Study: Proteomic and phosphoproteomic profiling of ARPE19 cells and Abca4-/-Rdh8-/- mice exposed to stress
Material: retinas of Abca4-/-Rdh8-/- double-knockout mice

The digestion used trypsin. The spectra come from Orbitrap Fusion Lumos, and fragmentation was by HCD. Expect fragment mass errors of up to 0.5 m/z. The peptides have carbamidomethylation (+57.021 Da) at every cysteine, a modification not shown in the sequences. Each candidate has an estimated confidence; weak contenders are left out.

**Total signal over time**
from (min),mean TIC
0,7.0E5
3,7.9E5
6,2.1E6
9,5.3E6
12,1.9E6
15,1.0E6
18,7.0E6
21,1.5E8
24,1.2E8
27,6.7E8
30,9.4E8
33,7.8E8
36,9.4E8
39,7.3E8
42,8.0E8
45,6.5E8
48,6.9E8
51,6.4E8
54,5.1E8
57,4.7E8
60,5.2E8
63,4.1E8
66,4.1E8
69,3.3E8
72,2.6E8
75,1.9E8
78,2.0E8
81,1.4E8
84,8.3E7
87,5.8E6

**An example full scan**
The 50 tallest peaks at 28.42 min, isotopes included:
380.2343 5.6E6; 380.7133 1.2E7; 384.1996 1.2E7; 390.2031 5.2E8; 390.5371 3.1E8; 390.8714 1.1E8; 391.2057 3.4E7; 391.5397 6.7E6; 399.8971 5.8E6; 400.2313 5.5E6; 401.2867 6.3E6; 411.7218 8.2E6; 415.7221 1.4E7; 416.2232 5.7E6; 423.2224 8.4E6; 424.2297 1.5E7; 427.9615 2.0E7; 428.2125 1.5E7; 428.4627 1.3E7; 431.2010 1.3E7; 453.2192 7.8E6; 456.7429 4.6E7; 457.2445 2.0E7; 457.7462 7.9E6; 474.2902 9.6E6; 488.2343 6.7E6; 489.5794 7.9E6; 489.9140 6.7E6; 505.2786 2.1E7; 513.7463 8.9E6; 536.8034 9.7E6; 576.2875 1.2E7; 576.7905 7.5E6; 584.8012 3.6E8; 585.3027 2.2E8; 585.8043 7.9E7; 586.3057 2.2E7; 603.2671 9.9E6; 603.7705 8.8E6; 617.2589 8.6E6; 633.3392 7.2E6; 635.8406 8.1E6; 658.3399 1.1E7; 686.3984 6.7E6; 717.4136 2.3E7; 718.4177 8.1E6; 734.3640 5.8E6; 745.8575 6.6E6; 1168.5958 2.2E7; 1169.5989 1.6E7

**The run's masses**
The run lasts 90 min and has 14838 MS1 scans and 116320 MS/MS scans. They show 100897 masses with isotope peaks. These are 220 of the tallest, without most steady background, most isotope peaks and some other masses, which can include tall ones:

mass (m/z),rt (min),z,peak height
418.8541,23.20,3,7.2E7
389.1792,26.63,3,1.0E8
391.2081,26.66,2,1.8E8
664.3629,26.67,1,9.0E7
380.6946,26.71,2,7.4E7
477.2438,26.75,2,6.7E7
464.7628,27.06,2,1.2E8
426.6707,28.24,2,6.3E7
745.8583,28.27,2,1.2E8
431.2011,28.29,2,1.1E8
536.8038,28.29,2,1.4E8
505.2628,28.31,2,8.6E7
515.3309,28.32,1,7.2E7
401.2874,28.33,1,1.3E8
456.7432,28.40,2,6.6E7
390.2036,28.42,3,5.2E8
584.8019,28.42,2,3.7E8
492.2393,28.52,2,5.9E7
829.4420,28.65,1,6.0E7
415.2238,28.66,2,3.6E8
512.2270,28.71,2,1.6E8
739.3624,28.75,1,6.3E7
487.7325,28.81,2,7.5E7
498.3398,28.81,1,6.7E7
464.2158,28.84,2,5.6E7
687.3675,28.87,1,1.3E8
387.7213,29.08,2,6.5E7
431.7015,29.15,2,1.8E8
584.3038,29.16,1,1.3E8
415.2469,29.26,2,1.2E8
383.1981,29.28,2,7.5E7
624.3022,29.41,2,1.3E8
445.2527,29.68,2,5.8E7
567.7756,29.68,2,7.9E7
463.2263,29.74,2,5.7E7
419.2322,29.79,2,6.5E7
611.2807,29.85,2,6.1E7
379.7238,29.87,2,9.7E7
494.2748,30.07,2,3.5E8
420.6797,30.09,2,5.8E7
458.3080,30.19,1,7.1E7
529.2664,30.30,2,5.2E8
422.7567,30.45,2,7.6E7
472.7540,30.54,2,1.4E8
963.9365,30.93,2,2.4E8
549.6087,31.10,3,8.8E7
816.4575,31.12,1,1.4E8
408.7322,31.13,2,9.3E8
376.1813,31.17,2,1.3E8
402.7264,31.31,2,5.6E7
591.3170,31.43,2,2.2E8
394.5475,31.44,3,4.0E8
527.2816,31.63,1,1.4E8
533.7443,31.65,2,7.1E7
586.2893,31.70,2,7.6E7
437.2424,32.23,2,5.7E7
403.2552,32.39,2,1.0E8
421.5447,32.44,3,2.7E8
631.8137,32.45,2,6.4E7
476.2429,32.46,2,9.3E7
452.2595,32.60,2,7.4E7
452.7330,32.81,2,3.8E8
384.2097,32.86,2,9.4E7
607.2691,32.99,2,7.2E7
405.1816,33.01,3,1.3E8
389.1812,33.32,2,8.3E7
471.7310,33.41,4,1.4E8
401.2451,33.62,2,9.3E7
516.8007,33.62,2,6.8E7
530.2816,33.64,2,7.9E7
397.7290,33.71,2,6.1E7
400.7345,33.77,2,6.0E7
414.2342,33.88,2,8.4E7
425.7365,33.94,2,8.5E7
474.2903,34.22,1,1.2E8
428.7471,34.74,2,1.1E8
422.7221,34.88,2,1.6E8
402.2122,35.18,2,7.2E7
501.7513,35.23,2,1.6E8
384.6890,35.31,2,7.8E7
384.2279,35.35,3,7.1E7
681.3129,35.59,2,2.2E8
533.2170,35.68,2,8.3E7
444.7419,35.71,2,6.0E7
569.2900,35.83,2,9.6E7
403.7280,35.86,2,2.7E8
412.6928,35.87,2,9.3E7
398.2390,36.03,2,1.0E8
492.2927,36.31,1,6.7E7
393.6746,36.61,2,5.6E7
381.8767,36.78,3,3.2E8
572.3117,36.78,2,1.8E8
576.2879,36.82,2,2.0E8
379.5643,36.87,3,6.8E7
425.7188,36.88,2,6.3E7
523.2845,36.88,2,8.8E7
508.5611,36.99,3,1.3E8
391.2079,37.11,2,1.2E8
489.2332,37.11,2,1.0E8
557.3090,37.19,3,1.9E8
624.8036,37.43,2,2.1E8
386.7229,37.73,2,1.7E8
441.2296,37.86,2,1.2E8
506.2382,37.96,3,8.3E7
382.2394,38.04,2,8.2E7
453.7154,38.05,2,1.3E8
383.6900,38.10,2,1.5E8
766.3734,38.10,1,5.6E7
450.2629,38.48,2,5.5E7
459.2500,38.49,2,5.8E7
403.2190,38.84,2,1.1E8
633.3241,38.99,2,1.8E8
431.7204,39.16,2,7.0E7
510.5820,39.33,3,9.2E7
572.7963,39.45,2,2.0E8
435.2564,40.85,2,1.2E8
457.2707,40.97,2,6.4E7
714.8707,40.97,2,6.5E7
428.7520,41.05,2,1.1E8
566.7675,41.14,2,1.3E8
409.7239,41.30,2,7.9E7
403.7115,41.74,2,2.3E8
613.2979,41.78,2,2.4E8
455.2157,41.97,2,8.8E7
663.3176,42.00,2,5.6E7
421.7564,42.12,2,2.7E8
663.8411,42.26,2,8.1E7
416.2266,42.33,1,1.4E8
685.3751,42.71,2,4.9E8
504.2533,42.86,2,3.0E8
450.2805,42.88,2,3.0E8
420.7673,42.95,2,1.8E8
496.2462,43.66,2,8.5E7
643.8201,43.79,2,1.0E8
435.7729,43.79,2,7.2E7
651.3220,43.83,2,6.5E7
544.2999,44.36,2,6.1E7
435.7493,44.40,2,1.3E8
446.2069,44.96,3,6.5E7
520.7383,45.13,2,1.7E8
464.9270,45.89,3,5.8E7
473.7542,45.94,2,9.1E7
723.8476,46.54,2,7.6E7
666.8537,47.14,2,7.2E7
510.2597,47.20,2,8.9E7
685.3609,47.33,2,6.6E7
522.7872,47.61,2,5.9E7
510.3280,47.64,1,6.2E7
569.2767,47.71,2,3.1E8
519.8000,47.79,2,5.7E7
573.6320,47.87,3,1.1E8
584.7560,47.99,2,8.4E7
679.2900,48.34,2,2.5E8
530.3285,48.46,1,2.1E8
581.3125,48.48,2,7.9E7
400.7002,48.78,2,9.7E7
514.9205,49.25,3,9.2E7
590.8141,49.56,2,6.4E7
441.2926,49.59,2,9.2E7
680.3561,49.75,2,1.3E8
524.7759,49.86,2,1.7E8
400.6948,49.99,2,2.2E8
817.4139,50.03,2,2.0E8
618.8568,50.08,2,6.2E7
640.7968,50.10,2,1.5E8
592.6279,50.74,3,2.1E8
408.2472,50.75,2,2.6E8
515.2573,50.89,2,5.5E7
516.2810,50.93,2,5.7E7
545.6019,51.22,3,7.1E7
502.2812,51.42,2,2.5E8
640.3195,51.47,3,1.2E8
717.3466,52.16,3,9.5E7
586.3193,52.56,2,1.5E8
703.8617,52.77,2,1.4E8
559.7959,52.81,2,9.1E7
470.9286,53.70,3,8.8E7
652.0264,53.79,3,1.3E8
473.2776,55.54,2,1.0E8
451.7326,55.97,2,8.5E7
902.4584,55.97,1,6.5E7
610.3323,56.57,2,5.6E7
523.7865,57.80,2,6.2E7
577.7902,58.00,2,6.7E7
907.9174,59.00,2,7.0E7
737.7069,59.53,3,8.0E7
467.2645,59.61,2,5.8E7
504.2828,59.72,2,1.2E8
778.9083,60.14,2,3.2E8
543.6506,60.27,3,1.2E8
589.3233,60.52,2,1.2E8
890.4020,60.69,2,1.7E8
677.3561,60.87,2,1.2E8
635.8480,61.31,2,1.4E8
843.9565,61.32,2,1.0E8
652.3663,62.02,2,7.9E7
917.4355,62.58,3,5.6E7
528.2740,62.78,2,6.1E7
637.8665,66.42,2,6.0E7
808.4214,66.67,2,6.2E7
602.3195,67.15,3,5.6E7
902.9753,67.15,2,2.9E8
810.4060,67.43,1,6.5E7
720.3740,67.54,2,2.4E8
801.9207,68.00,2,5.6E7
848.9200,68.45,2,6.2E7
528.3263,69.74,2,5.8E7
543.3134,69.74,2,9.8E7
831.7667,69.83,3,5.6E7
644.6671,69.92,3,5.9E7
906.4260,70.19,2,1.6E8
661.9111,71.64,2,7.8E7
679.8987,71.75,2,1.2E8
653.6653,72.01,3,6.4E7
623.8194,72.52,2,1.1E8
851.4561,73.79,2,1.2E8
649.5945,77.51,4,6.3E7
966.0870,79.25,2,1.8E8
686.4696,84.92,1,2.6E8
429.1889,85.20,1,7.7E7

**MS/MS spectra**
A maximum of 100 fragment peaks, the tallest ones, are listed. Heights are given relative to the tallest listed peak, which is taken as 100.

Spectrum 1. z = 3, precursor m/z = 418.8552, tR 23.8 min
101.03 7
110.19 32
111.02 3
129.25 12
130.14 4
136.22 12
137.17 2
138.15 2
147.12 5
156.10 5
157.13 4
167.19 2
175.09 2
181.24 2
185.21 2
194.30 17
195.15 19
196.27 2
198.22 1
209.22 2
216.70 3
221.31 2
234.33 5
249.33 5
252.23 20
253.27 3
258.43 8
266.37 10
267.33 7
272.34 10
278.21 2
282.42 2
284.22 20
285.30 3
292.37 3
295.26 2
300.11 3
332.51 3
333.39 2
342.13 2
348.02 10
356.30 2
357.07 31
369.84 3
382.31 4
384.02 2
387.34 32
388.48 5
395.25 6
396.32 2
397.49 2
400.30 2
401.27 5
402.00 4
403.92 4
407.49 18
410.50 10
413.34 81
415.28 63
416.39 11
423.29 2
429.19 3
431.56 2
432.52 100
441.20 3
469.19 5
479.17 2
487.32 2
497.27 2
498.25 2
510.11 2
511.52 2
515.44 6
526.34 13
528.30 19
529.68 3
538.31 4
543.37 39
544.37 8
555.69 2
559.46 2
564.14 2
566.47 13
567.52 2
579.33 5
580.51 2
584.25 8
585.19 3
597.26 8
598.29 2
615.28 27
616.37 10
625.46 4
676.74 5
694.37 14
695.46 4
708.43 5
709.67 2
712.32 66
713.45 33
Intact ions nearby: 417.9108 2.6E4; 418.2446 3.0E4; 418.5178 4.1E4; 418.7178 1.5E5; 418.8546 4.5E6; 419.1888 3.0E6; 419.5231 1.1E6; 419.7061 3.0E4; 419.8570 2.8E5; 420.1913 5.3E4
Peak identities:
147.12: y(1) +K
284.22: y(2) +H
413.34: y(3) +E
528.30: y(4) +D
615.28: y(5) +S
712.32: y(6) +P
357.07: y(6)²⁺
195.15: b(2) +HG
252.23: b(3) +G
415.28: b(4) +Y
543.37: b(5) +Q
272.34: b(5)²⁺
129.25: y(1)-H2O
167.19: a(2)
110.19: imm. H
136.22: imm. Y
416.39: b(4) 13C
544.37: b(5) 13C
616.37: y(5) 13C
713.45: y(6) 13C
Candidate: HGGYQPSDEHK (0.99)
From: Creatine kinase B-type (Ckb, Q04447)

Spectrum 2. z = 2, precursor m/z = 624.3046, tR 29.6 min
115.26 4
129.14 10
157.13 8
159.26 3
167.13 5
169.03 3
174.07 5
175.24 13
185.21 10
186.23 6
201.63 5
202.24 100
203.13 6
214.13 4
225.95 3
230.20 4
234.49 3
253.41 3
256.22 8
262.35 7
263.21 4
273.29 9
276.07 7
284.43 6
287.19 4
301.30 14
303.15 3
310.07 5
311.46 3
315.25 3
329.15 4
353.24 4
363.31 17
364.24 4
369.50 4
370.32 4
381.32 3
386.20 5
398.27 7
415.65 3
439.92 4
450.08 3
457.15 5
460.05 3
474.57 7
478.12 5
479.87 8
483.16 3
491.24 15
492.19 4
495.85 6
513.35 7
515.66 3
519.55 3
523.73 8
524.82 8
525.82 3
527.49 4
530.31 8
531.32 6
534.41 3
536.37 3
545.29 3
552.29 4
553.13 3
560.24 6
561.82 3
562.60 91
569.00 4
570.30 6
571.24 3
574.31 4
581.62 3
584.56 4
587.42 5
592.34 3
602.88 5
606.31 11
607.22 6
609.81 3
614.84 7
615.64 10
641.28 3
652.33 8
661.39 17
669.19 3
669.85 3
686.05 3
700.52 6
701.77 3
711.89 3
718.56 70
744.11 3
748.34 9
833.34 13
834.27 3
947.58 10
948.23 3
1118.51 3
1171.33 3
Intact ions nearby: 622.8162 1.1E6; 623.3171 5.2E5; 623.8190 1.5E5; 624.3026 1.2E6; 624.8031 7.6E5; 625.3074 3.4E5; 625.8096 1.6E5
Peak identities:
175.24: y(1) +R
363.31: y(3) +ST
491.24: y(4) +Q
562.60: y(5) +A
661.39: y(6) +V
718.56: y(7) +G
833.34: y(8) +D
947.58: y(9) +N
523.73: y(10)²⁺ +V
202.24: b(2) +SN
301.30: b(3) +V
530.31: b(5) +ND
587.42: b(6) +G
700.52: y(7)-H2O
185.21: b(2)-NH3
398.27: b(4)-NH3
513.35: b(5)-NH3
570.30: b(6)-NH3
273.29: a(3)
615.64: precursor-H2O²⁺
364.24: y(3) 13C
492.19: y(4) 13C
834.27: y(8) 13C
Candidate: SNVNDGVAQSTR (0.99)
From: Triosephosphate isomerase (Tpi1, P17751)

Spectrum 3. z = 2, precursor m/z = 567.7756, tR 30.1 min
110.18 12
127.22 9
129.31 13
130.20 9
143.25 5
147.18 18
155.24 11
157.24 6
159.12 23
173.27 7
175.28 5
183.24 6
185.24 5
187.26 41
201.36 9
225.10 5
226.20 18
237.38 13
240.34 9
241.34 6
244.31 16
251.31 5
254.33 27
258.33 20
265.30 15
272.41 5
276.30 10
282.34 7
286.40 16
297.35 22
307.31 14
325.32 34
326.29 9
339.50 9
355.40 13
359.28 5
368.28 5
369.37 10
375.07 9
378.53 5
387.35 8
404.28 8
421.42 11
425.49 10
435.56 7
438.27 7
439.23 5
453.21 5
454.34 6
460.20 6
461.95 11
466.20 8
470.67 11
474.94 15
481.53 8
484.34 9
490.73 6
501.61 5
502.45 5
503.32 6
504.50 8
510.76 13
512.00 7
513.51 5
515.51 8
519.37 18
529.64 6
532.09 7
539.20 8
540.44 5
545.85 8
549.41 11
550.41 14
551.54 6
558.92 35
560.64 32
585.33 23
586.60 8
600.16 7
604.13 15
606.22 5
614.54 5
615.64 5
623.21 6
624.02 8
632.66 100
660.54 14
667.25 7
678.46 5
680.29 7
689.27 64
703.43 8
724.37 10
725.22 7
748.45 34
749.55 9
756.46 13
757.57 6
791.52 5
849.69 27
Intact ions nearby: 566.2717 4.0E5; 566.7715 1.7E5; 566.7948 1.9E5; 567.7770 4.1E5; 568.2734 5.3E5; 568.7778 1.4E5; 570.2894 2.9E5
Peak identities:
147.18: y(1) +K
355.40: y(3) +HA
484.34: y(4) +E
585.33: y(5) +T
748.45: y(6) +Y
375.07: y(6)²⁺
849.69: y(7) +T
425.49: y(7)²⁺
474.94: y(8)²⁺ +V
187.26: b(2) +DA
286.40: b(3) +V
387.35: b(4) +T
550.41: b(5) +Y
129.31: y(1)-H2O
201.36: y(2)-NH3
369.37: b(4)-H2O
159.12: a(2)
258.33: a(3)
359.28: a(4)
558.92: precursor-H2O²⁺
110.18: imm. H
551.54: b(5) 13C
749.55: y(6) 13C
Candidate: DAVTYTEHAK (0.99)
From: Histone H4 (H4c1, P62806)

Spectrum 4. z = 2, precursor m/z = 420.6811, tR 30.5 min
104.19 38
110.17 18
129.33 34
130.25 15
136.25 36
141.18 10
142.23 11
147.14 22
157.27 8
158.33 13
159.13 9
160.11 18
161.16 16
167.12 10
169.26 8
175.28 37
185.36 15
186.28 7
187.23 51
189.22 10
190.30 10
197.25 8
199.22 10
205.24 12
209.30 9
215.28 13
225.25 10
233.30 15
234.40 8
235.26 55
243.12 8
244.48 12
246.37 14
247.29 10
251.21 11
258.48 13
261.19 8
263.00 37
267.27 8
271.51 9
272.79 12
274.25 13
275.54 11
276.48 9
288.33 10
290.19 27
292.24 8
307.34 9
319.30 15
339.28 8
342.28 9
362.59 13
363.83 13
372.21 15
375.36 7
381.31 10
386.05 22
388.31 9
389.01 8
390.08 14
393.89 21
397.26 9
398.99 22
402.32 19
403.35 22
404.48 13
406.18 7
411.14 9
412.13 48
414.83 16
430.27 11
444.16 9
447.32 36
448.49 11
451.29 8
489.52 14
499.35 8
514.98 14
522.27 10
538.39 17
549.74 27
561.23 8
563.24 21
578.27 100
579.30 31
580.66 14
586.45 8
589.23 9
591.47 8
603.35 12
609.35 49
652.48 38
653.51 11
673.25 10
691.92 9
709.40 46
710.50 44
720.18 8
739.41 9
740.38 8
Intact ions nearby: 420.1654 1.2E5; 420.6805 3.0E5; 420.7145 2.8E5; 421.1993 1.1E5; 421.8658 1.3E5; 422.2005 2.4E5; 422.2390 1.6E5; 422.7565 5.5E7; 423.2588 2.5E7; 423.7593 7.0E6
Peak identities:
175.28: y(1) +R
319.30: y(3) +SG
447.32: y(4) +Q
578.27: y(5) +M
709.40: y(6) +M
263.00: b(2) +MM
522.27: b(4) +MQ
609.35: b(5) +S
157.27: y(1)-H2O
591.47: b(5)-H2O
235.26: a(2)
412.13: precursor-H2O²⁺
448.49: y(4) 13C
579.30: y(5) 13C
Candidate: MMMQSGR (0.99)
From: ADP/ATP translocase 1 (Slc25a4, P48962) (or a close relative)

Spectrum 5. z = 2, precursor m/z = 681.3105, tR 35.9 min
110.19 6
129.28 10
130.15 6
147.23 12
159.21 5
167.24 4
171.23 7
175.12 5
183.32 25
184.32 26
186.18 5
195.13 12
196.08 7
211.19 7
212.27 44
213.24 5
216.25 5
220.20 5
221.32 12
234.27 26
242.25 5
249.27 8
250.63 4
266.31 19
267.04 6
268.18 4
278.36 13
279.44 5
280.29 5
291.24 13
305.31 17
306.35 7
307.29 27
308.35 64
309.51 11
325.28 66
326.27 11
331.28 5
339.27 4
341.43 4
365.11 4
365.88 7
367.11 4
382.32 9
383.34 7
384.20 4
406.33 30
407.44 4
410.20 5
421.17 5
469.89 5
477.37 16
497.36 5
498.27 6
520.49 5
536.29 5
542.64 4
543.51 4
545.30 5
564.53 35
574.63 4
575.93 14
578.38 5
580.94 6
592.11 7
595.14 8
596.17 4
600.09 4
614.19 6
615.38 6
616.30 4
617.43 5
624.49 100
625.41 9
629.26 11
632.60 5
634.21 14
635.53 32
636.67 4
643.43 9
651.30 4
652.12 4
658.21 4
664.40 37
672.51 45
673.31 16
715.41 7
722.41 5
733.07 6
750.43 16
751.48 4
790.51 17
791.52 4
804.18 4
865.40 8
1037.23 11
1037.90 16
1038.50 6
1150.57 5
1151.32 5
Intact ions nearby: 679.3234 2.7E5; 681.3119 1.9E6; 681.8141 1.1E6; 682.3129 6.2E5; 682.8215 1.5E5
Peak identities:
147.23: y(1) +K
234.27: y(2) +S
305.31: y(3) +A
406.33: y(4) +T
477.37: y(5) +A
564.53: y(6) +S
635.53: y(7) +A
750.43: y(8) +D
1150.57: y(12)
575.93: y(12)²⁺
624.49: y(13)²⁺ +P
212.27: b(2) +NP
325.28: b(3) +L
382.32: b(4) +G
497.36: b(5) +D
129.28: y(1)-H2O
216.25: y(2)-H2O
617.43: y(7)-H2O
195.13: b(2)-NH3
307.29: b(3)-H2O
308.35: b(3)-NH3
184.32: a(2)
672.51: precursor-H2O²⁺
407.44: y(4) 13C
636.67: y(7) 13C
751.48: y(8) 13C
Candidate: NPLGDDDASATASK (0.99)
From: Rhodopsin (Rho, P15409)

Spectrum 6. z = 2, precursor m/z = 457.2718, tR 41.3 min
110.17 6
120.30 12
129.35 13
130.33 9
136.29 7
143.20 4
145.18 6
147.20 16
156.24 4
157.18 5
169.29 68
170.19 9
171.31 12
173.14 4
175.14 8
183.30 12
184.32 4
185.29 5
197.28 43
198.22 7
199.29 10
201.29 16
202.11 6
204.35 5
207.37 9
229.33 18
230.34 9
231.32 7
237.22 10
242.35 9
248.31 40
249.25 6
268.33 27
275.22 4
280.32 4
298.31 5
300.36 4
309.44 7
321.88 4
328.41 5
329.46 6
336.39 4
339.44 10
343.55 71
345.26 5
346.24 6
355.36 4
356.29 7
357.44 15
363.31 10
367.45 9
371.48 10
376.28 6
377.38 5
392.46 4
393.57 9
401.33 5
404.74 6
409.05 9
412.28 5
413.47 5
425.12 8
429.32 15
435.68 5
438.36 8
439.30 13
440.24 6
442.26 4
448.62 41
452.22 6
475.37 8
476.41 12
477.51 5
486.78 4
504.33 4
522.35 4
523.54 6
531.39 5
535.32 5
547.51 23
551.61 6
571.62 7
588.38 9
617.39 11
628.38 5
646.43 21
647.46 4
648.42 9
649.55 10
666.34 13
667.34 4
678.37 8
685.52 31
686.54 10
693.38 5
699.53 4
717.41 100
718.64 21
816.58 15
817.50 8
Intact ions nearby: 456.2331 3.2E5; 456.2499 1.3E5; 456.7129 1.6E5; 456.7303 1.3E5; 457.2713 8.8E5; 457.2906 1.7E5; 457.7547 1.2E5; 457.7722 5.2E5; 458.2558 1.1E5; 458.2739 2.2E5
Peak identities:
147.20: y(1) +K
248.31: y(2) +T
363.31: y(3) +D
476.41: y(4) +L
547.51: y(5) +A
646.43: y(6) +V
717.41: y(7) +A
816.58: y(8) +V
409.05: y(8)²⁺
197.28: b(2) +PV
268.33: b(3) +A
367.45: b(4) +V
438.36: b(5) +A
551.61: b(6) +L
666.34: b(7) +D
345.26: y(3)-H2O
346.24: y(3)-NH3
699.53: y(7)-H2O
648.42: b(7)-H2O
169.29: a(2)
448.62: precursor-H2O²⁺
477.51: y(4) 13C
647.46: y(6) 13C
667.34: b(7) 13C
817.50: y(8) 13C
Candidate: PVAVALDTK (0.99)
From: Pyruvate kinase PKM (Pkm, P52480)

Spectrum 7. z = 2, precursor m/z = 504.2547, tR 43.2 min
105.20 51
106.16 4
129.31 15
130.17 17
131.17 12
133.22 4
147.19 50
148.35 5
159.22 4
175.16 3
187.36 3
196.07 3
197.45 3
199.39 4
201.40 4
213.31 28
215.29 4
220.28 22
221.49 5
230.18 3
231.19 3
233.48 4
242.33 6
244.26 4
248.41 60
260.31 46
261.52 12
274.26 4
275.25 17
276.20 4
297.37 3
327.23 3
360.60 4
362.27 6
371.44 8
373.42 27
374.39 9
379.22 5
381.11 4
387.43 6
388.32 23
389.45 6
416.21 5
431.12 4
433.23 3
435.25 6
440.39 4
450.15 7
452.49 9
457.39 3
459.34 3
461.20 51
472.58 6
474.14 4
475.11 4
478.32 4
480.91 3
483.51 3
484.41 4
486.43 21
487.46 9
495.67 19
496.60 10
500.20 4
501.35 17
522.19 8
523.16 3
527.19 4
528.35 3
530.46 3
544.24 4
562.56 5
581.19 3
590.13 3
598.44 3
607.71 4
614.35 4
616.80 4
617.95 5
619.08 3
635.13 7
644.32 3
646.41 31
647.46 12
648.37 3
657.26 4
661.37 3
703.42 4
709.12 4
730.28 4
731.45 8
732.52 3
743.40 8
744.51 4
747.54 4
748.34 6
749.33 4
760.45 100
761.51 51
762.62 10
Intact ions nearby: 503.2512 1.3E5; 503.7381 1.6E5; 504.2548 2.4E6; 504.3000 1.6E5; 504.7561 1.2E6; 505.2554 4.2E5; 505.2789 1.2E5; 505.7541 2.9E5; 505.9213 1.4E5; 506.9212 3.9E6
Peak identities:
147.19: y(1) +K
260.31: y(2) +L
373.42: y(3) +L
486.43: y(4) +L
646.41: y(5) +C
760.45: y(6) +N
461.20: y(7)²⁺ +C
362.27: b(3) +SCN
522.19: b(4) +C
748.34: b(6) +LL
130.17: y(1)-NH3
230.18: b(2)-H2O
220.28: a(2)
374.39: y(3) 13C
487.46: y(4) 13C
523.16: b(4) 13C
647.46: y(5) 13C
749.33: b(6) 13C
761.51: y(6) 13C
Candidate: SCNCLLLK (0.99)
From: Alpha-enolase (Eno1, P17182)

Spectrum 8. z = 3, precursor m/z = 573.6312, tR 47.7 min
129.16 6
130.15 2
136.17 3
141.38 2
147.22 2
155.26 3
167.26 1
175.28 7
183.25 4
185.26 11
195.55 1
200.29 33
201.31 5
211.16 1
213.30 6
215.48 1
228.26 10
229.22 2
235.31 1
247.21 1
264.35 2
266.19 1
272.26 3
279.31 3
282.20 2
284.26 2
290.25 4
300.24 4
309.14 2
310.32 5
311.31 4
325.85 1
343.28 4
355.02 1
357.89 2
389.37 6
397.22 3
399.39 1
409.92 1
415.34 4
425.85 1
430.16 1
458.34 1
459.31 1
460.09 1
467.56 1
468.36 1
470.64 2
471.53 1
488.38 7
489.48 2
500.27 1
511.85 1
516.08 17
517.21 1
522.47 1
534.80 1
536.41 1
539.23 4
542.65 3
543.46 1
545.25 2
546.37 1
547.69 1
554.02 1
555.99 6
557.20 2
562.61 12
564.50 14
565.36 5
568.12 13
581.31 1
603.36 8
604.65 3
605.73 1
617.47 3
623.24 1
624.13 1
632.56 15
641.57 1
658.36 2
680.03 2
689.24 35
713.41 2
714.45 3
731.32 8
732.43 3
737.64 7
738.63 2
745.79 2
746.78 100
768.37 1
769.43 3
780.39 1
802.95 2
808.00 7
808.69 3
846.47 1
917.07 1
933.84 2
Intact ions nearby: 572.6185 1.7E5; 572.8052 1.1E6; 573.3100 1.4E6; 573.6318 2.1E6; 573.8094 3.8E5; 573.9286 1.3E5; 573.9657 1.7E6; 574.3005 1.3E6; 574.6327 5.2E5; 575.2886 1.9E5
Peak identities:
175.28: y(1) +R
617.47: y(5)
632.56: y(10)²⁺
689.24: y(11)²⁺ +I
746.78: y(12)²⁺ +D
228.26: b(2) +NL
343.28: b(3) +D
272.26: y(2)-NH3
200.29: a(2)
136.17: imm. Y
Candidate: NLDIERPTYTNLNR (0.99)
From: Tubulin alpha-1A chain (Tuba1a, P68369) (or a close relative)

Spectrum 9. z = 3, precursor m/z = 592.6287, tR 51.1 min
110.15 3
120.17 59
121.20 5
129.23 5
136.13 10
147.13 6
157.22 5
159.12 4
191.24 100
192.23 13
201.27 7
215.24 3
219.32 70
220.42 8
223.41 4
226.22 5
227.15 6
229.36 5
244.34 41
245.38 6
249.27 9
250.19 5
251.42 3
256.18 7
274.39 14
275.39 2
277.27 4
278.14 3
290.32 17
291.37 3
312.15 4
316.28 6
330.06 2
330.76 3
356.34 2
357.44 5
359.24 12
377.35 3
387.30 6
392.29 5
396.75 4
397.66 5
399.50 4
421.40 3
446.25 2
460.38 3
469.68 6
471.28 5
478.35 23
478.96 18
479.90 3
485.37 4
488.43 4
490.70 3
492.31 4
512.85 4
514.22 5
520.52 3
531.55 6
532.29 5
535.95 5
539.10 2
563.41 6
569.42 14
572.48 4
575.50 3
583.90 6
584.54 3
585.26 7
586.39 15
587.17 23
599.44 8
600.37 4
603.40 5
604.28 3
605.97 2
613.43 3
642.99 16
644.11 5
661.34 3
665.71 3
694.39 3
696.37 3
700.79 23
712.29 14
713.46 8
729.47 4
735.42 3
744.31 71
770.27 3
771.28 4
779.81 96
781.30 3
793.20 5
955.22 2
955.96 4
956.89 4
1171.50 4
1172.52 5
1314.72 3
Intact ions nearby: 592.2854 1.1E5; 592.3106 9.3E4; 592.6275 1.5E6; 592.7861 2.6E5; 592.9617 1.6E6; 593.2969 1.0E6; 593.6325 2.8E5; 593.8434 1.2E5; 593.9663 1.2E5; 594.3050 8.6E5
Peak identities:
147.13: y(1) +K
244.34: y(2) +P
357.44: y(3) +I
485.37: y(4) +K
729.47: y(6) +ED
478.35: y(8)²⁺ +PE
535.95: y(9)²⁺ +D
586.39: y(10)²⁺ +T
642.99: y(11)²⁺ +I
700.79: y(12)²⁺ +D
744.31: y(13)²⁺ +S
779.81: y(14)²⁺ +A
569.42: y(15)³⁺ +F
219.32: b(2) +AF
290.32: b(3) +A
377.35: b(4) +S
492.31: b(5) +D
201.27: b(2)-H2O
359.24: b(4)-H2O
191.24: a(2)
120.17: imm. F
Candidate: AFASDITDPEEDKIPK (0.99)
From: S-arrestin (Sag, P20443)

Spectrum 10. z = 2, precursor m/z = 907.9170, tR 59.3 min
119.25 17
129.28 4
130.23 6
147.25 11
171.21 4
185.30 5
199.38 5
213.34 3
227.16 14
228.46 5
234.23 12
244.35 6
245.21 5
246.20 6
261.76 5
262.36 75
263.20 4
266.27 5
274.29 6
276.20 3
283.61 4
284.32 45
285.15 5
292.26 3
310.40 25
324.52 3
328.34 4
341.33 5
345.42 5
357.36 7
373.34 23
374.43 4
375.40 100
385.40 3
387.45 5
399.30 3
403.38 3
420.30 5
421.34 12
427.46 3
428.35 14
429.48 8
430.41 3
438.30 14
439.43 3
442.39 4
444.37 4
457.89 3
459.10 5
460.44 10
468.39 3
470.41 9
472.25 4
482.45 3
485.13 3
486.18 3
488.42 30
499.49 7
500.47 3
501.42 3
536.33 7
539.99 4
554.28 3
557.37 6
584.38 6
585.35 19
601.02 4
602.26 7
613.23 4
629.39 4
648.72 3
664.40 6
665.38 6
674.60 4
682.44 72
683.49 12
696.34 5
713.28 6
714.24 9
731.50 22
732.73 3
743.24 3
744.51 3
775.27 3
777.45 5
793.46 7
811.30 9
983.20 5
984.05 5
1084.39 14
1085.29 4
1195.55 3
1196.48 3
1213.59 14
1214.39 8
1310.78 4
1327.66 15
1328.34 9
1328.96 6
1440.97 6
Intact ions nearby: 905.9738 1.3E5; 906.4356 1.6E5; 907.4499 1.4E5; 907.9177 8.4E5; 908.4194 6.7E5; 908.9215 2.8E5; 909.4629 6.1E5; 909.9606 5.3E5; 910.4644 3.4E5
Peak identities:
147.25: y(1) +K
310.40: y(2) +Y
438.30: y(3) +Q
682.44: y(5) +PF
811.30: y(6) +E
1084.39: y(9) +TGD
1213.59: y(10) +E
1327.66: y(11) +N
262.36: b(2) +TC
375.40: b(3) +L
488.42: b(4) +L
602.26: b(5) +N
731.50: b(6) +E
129.28: y(1)-H2O
130.23: y(1)-NH3
292.26: y(2)-H2O
420.30: y(3)-H2O
421.34: y(3)-NH3
665.38: y(5)-NH3
793.46: y(6)-H2O
1195.55: y(10)-H2O
357.36: b(3)-H2O
470.41: b(4)-H2O
584.38: b(5)-H2O
713.28: b(6)-H2O
714.24: b(6)-NH3
234.23: a(2)
460.44: a(4)
585.35: y(4) or b(5)-NH3
439.43: y(3) 13C
683.49: y(5) 13C
1085.29: y(9) 13C
Candidate: TCLLNETGDEPFQYK (0.99)
From: Glutamine synthetase (Glul, P15105)

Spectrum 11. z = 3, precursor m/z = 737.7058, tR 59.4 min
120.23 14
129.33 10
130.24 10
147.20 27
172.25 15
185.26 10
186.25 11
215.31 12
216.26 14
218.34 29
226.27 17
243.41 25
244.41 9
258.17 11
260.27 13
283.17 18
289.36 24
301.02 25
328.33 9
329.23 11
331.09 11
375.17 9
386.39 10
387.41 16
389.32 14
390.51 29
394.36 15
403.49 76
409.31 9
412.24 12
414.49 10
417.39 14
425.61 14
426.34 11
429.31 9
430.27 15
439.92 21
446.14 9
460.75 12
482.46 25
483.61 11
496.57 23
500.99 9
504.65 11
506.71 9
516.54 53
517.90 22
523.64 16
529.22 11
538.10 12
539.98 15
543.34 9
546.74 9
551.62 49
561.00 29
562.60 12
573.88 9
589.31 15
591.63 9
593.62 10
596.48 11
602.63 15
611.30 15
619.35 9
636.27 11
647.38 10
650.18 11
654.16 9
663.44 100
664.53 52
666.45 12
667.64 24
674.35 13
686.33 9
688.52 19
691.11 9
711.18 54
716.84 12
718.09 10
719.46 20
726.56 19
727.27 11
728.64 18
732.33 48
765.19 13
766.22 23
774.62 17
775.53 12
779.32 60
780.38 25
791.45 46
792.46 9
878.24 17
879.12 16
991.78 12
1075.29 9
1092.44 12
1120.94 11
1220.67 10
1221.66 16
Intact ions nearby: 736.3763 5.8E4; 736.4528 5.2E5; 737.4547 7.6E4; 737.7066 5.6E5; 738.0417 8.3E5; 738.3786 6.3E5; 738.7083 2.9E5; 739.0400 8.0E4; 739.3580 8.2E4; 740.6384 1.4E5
Peak identities:
147.20: y(1) +K
218.34: y(2) +A
289.36: y(3) +A
403.49: y(4) +N
516.54: y(5) +I
663.44: y(6) +F
791.45: y(7) +Q
546.74: y(10)²⁺ +GNE
1220.67: y(11) +E
611.30: y(11)²⁺
667.64: y(12)²⁺ +L
551.62: b(5)
779.32: b(7) +ID
390.51: b(7)²⁺
439.92: b(8)²⁺ +V
991.78: b(9) +L
496.57: b(9)²⁺
561.00: b(10)²⁺ +E
711.18: b(13)²⁺ +GNE
774.62: y(14)²⁺ or y(7)-NH3
120.23: imm. F
780.38: b(7) 13C
792.46: y(7) 13C
Candidate: LGEHNIDVLEGNEQFINAAK (0.99)
From: Trypsin (P00761, Sus scrofa), a common contaminant

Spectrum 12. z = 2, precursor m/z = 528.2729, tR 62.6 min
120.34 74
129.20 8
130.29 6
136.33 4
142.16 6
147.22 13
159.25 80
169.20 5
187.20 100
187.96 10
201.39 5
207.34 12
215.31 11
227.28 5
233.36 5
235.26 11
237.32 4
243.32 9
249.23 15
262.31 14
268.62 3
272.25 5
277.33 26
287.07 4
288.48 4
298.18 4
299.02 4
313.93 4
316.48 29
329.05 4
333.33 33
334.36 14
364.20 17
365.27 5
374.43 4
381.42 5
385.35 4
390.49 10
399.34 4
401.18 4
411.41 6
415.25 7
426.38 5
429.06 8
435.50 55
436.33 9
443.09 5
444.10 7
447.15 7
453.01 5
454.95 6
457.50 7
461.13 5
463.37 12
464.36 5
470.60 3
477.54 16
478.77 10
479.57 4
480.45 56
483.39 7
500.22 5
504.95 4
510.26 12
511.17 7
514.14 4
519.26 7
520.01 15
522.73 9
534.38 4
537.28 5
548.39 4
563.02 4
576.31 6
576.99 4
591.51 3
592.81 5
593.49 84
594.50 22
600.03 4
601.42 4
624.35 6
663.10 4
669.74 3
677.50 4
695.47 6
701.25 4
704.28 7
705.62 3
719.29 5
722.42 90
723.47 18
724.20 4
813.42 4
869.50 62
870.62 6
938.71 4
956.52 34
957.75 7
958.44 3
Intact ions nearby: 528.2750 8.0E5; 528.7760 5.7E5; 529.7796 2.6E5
Peak identities:
147.22: y(1) +K
262.31: y(2) +D
333.33: y(3) +A
480.45: y(4) +F
593.49: y(5) +L
722.42: y(6) +E
869.50: y(7) +F
435.50: y(7)²⁺
956.52: y(8) +S
187.20: b(2) +VS
463.37: b(4) +FE
129.20: y(1)-H2O
169.20: b(2)-H2O
159.25: a(2)
120.34: imm. F
464.36: b(4) 13C
594.50: y(5) 13C
870.62: y(7) 13C
Candidate: VSFELFADK (0.99)
From: Peptidyl-prolyl cis-trans isomerase A (Ppia, P17742)

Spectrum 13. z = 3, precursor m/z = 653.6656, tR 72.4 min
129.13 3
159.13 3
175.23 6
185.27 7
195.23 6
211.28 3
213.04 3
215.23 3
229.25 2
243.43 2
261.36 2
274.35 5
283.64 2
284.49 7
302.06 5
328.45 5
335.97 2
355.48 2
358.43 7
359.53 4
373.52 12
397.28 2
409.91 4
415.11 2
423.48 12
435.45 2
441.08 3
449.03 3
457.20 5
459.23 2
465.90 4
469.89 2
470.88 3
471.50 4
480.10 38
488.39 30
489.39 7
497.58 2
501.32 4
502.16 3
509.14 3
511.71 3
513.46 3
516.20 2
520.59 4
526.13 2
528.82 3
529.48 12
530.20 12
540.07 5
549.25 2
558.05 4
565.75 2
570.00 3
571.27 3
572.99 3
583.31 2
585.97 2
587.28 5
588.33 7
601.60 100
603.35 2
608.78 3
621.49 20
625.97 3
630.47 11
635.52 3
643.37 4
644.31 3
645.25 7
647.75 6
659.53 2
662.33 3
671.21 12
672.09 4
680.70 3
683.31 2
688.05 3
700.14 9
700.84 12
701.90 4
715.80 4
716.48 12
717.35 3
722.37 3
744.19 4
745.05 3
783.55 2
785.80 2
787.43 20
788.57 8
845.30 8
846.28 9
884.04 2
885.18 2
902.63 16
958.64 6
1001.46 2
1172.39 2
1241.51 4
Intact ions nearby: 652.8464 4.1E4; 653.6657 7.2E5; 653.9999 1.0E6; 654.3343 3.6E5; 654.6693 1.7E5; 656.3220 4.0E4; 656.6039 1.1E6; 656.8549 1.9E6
Peak identities:
175.23: y(1) +R
274.35: y(2) +V
373.52: y(3) +V
488.39: y(4) +D
601.60: y(5) +L
700.84: y(6) +V
787.43: y(7) +S
902.63: y(8) +D
558.05: y(10)²⁺ +LV
195.23: b(2) +GH
459.23: b(4) +YT
588.33: b(5) +E
645.25: b(6) +G
716.48: b(7) +A
423.48: b(8)²⁺ +E
958.64: b(9) +L
480.10: b(9)²⁺
529.48: b(10)²⁺ +V
630.47: b(12)²⁺ +DS
621.49: b(12)-H2O²⁺
671.21: b(13)-H2O²⁺
489.39: y(4) 13C
701.90: y(6) 13C
717.35: b(7) 13C
788.57: y(7) 13C
Candidate: GHYTEGAELVDSVLDVVR (0.99)
From: Tubulin beta-4B chain (Tubb4b, P68372) (or a close relative)

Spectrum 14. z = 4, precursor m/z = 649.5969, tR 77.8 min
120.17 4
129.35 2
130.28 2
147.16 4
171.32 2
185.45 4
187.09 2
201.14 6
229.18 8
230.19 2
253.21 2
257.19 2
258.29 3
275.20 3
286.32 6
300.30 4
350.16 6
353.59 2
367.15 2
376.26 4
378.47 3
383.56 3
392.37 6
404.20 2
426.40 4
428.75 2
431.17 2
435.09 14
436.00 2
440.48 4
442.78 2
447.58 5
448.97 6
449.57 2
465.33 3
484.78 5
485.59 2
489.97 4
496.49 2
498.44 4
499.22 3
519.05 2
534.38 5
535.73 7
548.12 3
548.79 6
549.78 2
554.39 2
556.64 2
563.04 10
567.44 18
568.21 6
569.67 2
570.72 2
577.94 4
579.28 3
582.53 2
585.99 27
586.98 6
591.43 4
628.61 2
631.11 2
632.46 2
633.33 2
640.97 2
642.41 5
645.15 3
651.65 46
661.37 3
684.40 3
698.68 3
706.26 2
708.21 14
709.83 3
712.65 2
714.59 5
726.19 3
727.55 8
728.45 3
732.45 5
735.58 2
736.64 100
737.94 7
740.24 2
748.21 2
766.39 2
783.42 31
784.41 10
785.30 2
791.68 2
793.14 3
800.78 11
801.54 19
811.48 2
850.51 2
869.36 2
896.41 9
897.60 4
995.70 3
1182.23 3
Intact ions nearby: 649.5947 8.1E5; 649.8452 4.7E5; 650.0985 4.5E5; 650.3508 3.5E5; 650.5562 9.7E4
Peak identities:
147.16: y(1) +K
275.20: y(2) +Q
376.26: y(3) +T
661.37: y(6) +ITA
732.45: y(7) +A
585.99: y(11)²⁺
651.65: y(12)²⁺ +M
736.64: y(14)²⁺ +GL
800.78: y(15)²⁺ +E
567.44: y(16)³⁺ +V
350.16: b(3) +VIH
465.33: b(4) +D
579.28: b(5) +N
783.42: b(7) +FG
896.41: b(8) +I
563.04: b(10)²⁺ +VE
727.55: y(14)-H2O²⁺
766.39: b(7)-NH3
708.21: y(13)²⁺ or b(6)-H2O
120.17: imm. F
784.41: b(7) 13C
897.60: b(8) 13C
Candidate: VIHDNFGIVEGLMTTVHAITATQK (0.99)
From: Glyceraldehyde-3-phosphate dehydrogenase (Gapdh, P16858)

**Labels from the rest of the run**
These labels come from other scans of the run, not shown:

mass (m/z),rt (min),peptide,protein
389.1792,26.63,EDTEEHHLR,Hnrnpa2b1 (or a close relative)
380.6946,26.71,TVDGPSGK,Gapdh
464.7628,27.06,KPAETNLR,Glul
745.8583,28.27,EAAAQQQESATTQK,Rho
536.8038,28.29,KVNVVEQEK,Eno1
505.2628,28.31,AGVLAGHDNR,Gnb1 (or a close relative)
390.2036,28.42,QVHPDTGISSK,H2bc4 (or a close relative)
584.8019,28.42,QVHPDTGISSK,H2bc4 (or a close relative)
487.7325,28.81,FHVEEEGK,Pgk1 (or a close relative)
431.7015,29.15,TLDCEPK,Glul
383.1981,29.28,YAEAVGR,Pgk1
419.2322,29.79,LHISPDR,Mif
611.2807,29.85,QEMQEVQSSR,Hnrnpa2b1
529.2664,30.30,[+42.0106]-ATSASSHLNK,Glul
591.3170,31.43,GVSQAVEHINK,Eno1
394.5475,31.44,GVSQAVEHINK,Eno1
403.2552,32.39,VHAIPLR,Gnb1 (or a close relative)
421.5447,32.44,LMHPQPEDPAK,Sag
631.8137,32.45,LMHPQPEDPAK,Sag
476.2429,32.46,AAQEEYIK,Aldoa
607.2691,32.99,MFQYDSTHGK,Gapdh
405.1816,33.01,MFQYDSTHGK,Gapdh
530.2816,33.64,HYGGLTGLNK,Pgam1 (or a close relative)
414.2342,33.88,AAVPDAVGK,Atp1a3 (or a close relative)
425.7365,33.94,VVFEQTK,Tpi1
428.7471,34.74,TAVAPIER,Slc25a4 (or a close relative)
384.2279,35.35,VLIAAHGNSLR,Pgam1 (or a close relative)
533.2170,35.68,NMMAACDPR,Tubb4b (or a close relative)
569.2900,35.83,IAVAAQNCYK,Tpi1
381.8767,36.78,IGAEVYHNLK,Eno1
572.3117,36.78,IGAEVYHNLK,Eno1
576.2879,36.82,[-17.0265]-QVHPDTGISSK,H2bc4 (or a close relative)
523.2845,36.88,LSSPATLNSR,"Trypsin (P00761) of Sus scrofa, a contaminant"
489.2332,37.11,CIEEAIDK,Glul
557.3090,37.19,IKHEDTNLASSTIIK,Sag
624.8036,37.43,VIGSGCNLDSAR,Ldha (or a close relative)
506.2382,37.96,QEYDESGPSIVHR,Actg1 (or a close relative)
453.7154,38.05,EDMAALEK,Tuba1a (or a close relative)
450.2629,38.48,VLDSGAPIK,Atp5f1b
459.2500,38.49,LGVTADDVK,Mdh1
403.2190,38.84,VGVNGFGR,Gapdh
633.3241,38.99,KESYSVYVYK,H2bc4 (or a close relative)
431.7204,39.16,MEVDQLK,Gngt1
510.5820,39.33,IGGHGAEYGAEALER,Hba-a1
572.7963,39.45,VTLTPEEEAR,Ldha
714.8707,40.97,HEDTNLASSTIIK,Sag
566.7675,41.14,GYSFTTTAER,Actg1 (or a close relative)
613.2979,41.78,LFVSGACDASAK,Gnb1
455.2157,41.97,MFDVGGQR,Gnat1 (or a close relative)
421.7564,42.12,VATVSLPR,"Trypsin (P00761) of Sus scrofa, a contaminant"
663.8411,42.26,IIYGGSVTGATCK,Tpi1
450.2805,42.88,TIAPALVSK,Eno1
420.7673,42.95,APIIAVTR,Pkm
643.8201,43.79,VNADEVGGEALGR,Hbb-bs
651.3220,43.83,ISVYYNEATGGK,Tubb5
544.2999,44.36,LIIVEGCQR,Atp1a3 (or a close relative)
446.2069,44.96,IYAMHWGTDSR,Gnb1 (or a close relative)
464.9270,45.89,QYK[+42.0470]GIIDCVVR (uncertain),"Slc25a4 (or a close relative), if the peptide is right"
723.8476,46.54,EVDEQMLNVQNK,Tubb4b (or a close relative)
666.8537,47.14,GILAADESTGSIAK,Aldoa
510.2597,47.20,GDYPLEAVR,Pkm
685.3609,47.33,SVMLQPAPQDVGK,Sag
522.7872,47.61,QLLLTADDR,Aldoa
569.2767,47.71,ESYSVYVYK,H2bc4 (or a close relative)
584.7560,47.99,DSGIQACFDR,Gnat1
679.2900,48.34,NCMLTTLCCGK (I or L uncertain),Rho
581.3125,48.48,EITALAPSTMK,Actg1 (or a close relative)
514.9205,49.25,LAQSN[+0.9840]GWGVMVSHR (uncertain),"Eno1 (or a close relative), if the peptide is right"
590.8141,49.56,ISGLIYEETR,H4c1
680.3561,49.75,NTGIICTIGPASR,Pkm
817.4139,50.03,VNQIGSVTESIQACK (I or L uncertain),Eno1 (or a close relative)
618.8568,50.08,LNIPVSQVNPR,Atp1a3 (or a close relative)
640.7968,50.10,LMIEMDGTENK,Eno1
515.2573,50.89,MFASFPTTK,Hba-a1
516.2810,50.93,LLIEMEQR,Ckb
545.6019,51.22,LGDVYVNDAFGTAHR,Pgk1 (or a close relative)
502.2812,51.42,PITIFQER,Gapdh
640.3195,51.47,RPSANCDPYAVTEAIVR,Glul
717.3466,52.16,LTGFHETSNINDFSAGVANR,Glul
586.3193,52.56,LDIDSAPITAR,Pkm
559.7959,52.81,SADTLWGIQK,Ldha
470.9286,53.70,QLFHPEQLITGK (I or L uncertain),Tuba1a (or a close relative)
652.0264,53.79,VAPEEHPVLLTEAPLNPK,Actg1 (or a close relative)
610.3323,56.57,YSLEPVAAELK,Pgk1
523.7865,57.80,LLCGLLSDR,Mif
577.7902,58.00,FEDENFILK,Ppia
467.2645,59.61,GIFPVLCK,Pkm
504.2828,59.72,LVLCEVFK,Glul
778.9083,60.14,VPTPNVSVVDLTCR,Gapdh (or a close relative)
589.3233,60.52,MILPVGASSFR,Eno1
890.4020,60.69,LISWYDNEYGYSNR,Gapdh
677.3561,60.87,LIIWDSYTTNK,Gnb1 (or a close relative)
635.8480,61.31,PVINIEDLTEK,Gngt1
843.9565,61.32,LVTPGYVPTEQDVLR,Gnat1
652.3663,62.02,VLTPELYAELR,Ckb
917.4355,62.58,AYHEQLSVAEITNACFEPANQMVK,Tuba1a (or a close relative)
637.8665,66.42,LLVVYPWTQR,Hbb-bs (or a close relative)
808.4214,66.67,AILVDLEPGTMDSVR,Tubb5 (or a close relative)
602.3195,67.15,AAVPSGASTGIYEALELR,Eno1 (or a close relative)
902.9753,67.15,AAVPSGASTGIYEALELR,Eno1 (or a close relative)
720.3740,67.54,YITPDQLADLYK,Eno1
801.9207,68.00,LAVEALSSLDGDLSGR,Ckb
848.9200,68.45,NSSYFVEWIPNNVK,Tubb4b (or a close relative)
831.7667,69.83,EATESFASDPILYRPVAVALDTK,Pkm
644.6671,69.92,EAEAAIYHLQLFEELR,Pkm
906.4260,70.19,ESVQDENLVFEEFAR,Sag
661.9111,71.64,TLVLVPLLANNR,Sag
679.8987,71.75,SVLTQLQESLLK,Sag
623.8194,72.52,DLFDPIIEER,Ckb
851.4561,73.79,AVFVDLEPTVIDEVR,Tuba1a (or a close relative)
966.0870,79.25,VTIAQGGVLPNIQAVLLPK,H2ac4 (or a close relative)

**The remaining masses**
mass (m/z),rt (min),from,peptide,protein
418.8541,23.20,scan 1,HGGYQPSDEHK,Ckb
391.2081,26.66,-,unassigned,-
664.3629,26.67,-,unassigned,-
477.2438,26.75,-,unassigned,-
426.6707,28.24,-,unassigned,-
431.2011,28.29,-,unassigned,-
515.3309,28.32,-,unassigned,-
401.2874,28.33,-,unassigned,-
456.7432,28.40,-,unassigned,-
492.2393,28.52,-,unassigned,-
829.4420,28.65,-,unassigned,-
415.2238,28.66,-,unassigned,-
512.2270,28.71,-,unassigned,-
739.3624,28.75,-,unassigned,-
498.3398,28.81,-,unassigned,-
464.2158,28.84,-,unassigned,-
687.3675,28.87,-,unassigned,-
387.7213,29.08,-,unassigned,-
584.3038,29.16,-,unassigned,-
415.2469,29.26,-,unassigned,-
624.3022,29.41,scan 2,SNVNDGVAQSTR,Tpi1
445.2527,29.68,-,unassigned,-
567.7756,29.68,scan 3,DAVTYTEHAK,H4c1
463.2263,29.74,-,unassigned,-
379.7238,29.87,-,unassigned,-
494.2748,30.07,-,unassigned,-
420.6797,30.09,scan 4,MMMQSGR,Slc25a4 (or a close relative)
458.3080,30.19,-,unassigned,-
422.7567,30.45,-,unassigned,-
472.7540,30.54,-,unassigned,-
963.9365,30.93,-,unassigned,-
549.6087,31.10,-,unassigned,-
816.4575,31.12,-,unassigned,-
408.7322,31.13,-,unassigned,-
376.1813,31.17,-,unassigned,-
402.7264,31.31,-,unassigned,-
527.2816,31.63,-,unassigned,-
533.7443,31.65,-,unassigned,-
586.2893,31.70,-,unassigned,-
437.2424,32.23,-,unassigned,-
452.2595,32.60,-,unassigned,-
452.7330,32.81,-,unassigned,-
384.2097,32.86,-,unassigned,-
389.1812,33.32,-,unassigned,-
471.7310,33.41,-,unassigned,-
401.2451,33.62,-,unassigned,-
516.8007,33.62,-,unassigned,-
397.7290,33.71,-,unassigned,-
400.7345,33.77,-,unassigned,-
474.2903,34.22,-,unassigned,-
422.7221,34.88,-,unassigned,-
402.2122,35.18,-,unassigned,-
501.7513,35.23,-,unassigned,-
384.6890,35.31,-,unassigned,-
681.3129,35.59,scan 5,NPLGDDDASATASK,Rho
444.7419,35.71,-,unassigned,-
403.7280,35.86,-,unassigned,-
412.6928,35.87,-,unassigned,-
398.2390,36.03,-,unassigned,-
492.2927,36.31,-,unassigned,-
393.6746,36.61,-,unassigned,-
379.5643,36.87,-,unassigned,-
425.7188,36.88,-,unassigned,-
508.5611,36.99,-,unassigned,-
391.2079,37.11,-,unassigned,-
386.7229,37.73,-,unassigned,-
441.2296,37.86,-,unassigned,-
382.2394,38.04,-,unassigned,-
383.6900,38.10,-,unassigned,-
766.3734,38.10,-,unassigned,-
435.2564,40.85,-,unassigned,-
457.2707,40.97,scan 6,PVAVALDTK,Pkm
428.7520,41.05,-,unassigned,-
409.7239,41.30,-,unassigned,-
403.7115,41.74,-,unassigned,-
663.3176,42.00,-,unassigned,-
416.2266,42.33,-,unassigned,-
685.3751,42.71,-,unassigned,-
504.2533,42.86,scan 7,SCNCLLLK,Eno1
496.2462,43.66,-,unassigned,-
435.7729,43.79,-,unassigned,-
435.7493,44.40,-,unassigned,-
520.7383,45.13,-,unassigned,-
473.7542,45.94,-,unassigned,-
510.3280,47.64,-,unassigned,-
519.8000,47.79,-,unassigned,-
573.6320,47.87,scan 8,NLDIERPTYTNLNR,Tuba1a (or a close relative)
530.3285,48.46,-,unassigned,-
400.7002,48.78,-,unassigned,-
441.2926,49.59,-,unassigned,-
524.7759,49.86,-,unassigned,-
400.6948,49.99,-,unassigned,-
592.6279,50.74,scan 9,AFASDITDPEEDKIPK,Sag
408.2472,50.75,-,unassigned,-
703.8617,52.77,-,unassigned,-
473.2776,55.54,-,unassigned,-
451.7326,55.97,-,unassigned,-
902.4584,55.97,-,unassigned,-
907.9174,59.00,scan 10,TCLLNETGDEPFQYK,Glul
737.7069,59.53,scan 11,LGEHNIDVLEGNEQFINAAK,"Trypsin (P00761) of Sus scrofa, a contaminant"
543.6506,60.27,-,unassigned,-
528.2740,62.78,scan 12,VSFELFADK,Ppia
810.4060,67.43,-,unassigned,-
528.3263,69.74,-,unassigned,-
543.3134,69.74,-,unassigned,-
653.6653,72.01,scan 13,GHYTEGAELVDSVLDVVR,Tubb4b (or a close relative)
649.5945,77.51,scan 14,VIHDNFGIVEGLMTTVHAITATQK,Gapdh
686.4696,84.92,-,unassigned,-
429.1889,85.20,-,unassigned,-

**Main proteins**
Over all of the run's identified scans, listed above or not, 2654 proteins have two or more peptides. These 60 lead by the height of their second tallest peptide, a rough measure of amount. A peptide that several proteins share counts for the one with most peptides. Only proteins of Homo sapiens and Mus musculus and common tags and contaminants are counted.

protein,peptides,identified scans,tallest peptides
"Histone H2A type 1-B (H2ac4, C0HKE1) (or a close relative)",10,33,7.3E8 6.5E8 1.8E8
"Histone H2B type 1-C/E/G (H2bc4, Q6ZWY9) (or a close relative)",14,95,9.7E8 3.7E8 3.1E8
"Alpha-enolase (Eno1, P17182)",47,213,4.0E8 3.2E8 3.0E8
"Glyceraldehyde-3-phosphate dehydrogenase (Gapdh, P16858)",47,202,3.2E8 2.8E8 2.5E8
"Guanine nucleotide-binding protein G(I)/G(S)/G(T) subunit beta-1 (Gnb1, P62874)",41,130,3.2E8 2.4E8 1.2E8
"Rhodopsin (Rho, P15409)",10,50,2.5E8 2.2E8 1.2E8
"S-arrestin (Sag, P20443)",49,170,2.7E8 2.1E8 1.9E8
"L-lactate dehydrogenase A chain (Ldha, P06151)",29,77,2.1E8 2.0E8 9.1E7
"Glutamine synthetase (Glul, P15105)",25,83,5.2E8 1.8E8 1.2E8
"Pyruvate kinase PKM (Pkm, P52480)",57,186,1.8E8 1.5E8 1.3E8
"Actin, cytoplasmic 2 (Actg1, P63260)",29,111,2.0E8 1.3E8 1.3E8
"Tubulin alpha-1A chain (Tuba1a, P68369) (or a close relative)",45,121,1.3E8 1.2E8 1.1E8
"ADP/ATP translocase 1 (Slc25a4, P48962)",26,49,1.4E8 1.1E8 5.8E7
"Tubulin beta-4B chain (Tubb4b, P68372)",51,169,1.1E8 1.0E8 8.4E7
"Guanine nucleotide-binding protein G(t) subunit alpha-1 (Gnat1, P20612)",25,78,1.5E8 1.0E8 8.8E7
"Triosephosphate isomerase (Tpi1, P17751)",27,61,1.3E8 9.6E7 8.5E7
"Fructose-bisphosphate aldolase A (Aldoa, P05064)",29,75,1.3E8 9.3E7 7.2E7
"Trypsin (P00761, Sus scrofa), a common contaminant",16,36,2.7E8 8.8E7 8.0E7
"Creatine kinase B-type (Ckb, Q04447)",29,136,1.1E8 8.2E7 7.9E7
"Phosphoglycerate mutase 1 (Pgam1, Q9DBJ1)",21,60,1.2E8 7.9E7 7.1E7
"14-3-3 protein epsilon (Ywhae, P62259)",19,52,8.4E7 7.8E7 3.3E7
"Histone H4 (H4c1, P62806)",7,19,7.9E7 7.7E7 6.4E7
"Phosphoglycerate kinase 1 (Pgk1, P09411)",40,88,7.5E7 7.5E7 7.1E7
"Beta-globin (Hbb-bs, A8DUK4)",13,41,1.0E8 7.1E7 6.0E7
"Guanine nucleotide-binding protein G(T) subunit gamma-T1 (Gngt1, Q61012)",9,15,1.4E8 7.0E7 5.0E7
"Sodium/potassium-transporting ATPase subunit alpha-3 (Atp1a3, Q6PIC6)",54,127,8.4E7 6.2E7 6.1E7
"Tubulin beta-5 chain (Tubb5, P99024)",8,26,6.5E7 6.2E7 2.5E7
"Macrophage migration inhibitory factor (Mif, P34884)",3,10,6.5E7 6.2E7 2.9E7
"Heterogeneous nuclear ribonucleoproteins A2/B1 (Hnrnpa2b1, O88569)",24,60,1.0E8 6.1E7 5.2E7
"Peptidyl-prolyl cis-trans isomerase A (Ppia, P17742)",16,41,6.7E7 6.1E7 4.5E7
"Alpha globin 1 (Hba-a1, Q91VB8)",14,35,9.2E7 5.5E7 3.7E7
"ATP synthase F(1) complex subunit alpha, mitochondrial (Atp5f1a, Q03265)",38,70,5.4E7 5.2E7 4.7E7
"Malate dehydrogenase, cytoplasmic (Mdh1, P14152)",21,41,5.8E7 5.2E7 2.9E7
"ATP synthase F(1) complex catalytic subunit beta, mitochondrial (Atp5f1b, P56480)",34,111,5.5E7 4.7E7 4.0E7
"Heat shock protein HSP 90-alpha (Hsp90aa1, P07901)",45,89,5.2E7 4.3E7 3.6E7
"Elongation factor 1-alpha 2 (Eef1a2, P62631)",20,31,5.2E7 4.2E7 3.2E7
"Heat shock cognate 71 kDa protein (Hspa8, P63017)",41,80,6.8E7 4.1E7 3.4E7
"Calmodulin-1 (Calm1, P0DP26)",11,36,4.8E7 4.1E7 3.3E7
"Dihydropyrimidinase-related protein 2 (Dpysl2, O08553)",31,76,5.4E7 4.0E7 2.7E7
"Non-selective voltage-gated ion channel VDAC1 (Vdac1, Q60932)",22,48,4.7E7 3.9E7 3.4E7
"Solute carrier family 25 member 3 (Slc25a3, Q8VEM8)",13,24,4.4E7 3.9E7 9.2E6
"Vimentin (Vim, P20152)",39,70,4.5E7 3.7E7 3.5E7
"Beta-synuclein (Sncb, Q91ZZ3)",12,17,5.3E7 3.7E7 3.6E7
"High mobility group protein B1 (Hmgb1, P63158)",16,36,4.1E7 3.6E7 1.1E7
"Syntaxin-binding protein 1 (Stxbp1, O08599)",45,79,3.1E7 3.1E7 2.6E7
"Ubiquitin-ribosomal protein eS31 fusion protein (Rps27a, P62983)",7,15,7.4E7 3.1E7 7.9E6
"Malate dehydrogenase, mitochondrial (Mdh2, P08249)",21,32,4.9E7 3.0E7 2.8E7
"Aspartate aminotransferase, mitochondrial (Got2, P05202)",29,54,4.6E7 2.8E7 2.7E7
"Carbonic anhydrase 2 (Ca2, P00920)",19,40,5.2E7 2.8E7 2.6E7
"Transketolase (Tkt, P40142)",34,66,3.3E7 2.7E7 1.6E7
"Recoverin (Rcvrn, P34057)",18,39,3.2E7 2.6E7 2.2E7
"Acidic leucine-rich nuclear phosphoprotein 32 family member A (Anp32a, O35381)",14,21,3.4E7 2.6E7 2.1E7
"ADP/ATP translocase 2 (Slc25a5, P51881)",10,19,2.9E7 2.6E7 1.6E7
"Phosphatidylethanolamine-binding protein 1 (Pebp1, P70296)",14,29,3.6E7 2.4E7 2.0E7
"ATP synthase F(1) complex subunit delta, mitochondrial (Atp5f1d, Q9D3D9)",6,11,2.4E7 2.3E7 2.8E6
"Albumin (Alb, P07724)",38,62,2.7E7 2.1E7 1.9E7
"14-3-3 protein zeta/delta (Ywhaz, P63101)",14,46,3.4E7 2.1E7 2.1E7
"Aspartate aminotransferase, cytoplasmic (Got1, P05201)",27,43,3.6E7 2.1E7 2.1E7
"Peroxiredoxin-2 (Prdx2, Q61171)",10,16,2.7E7 2.1E7 1.5E7
"Synaptotagmin-1 (Syt1, P46096)",24,34,2.7E7 2.0E7 1.0E7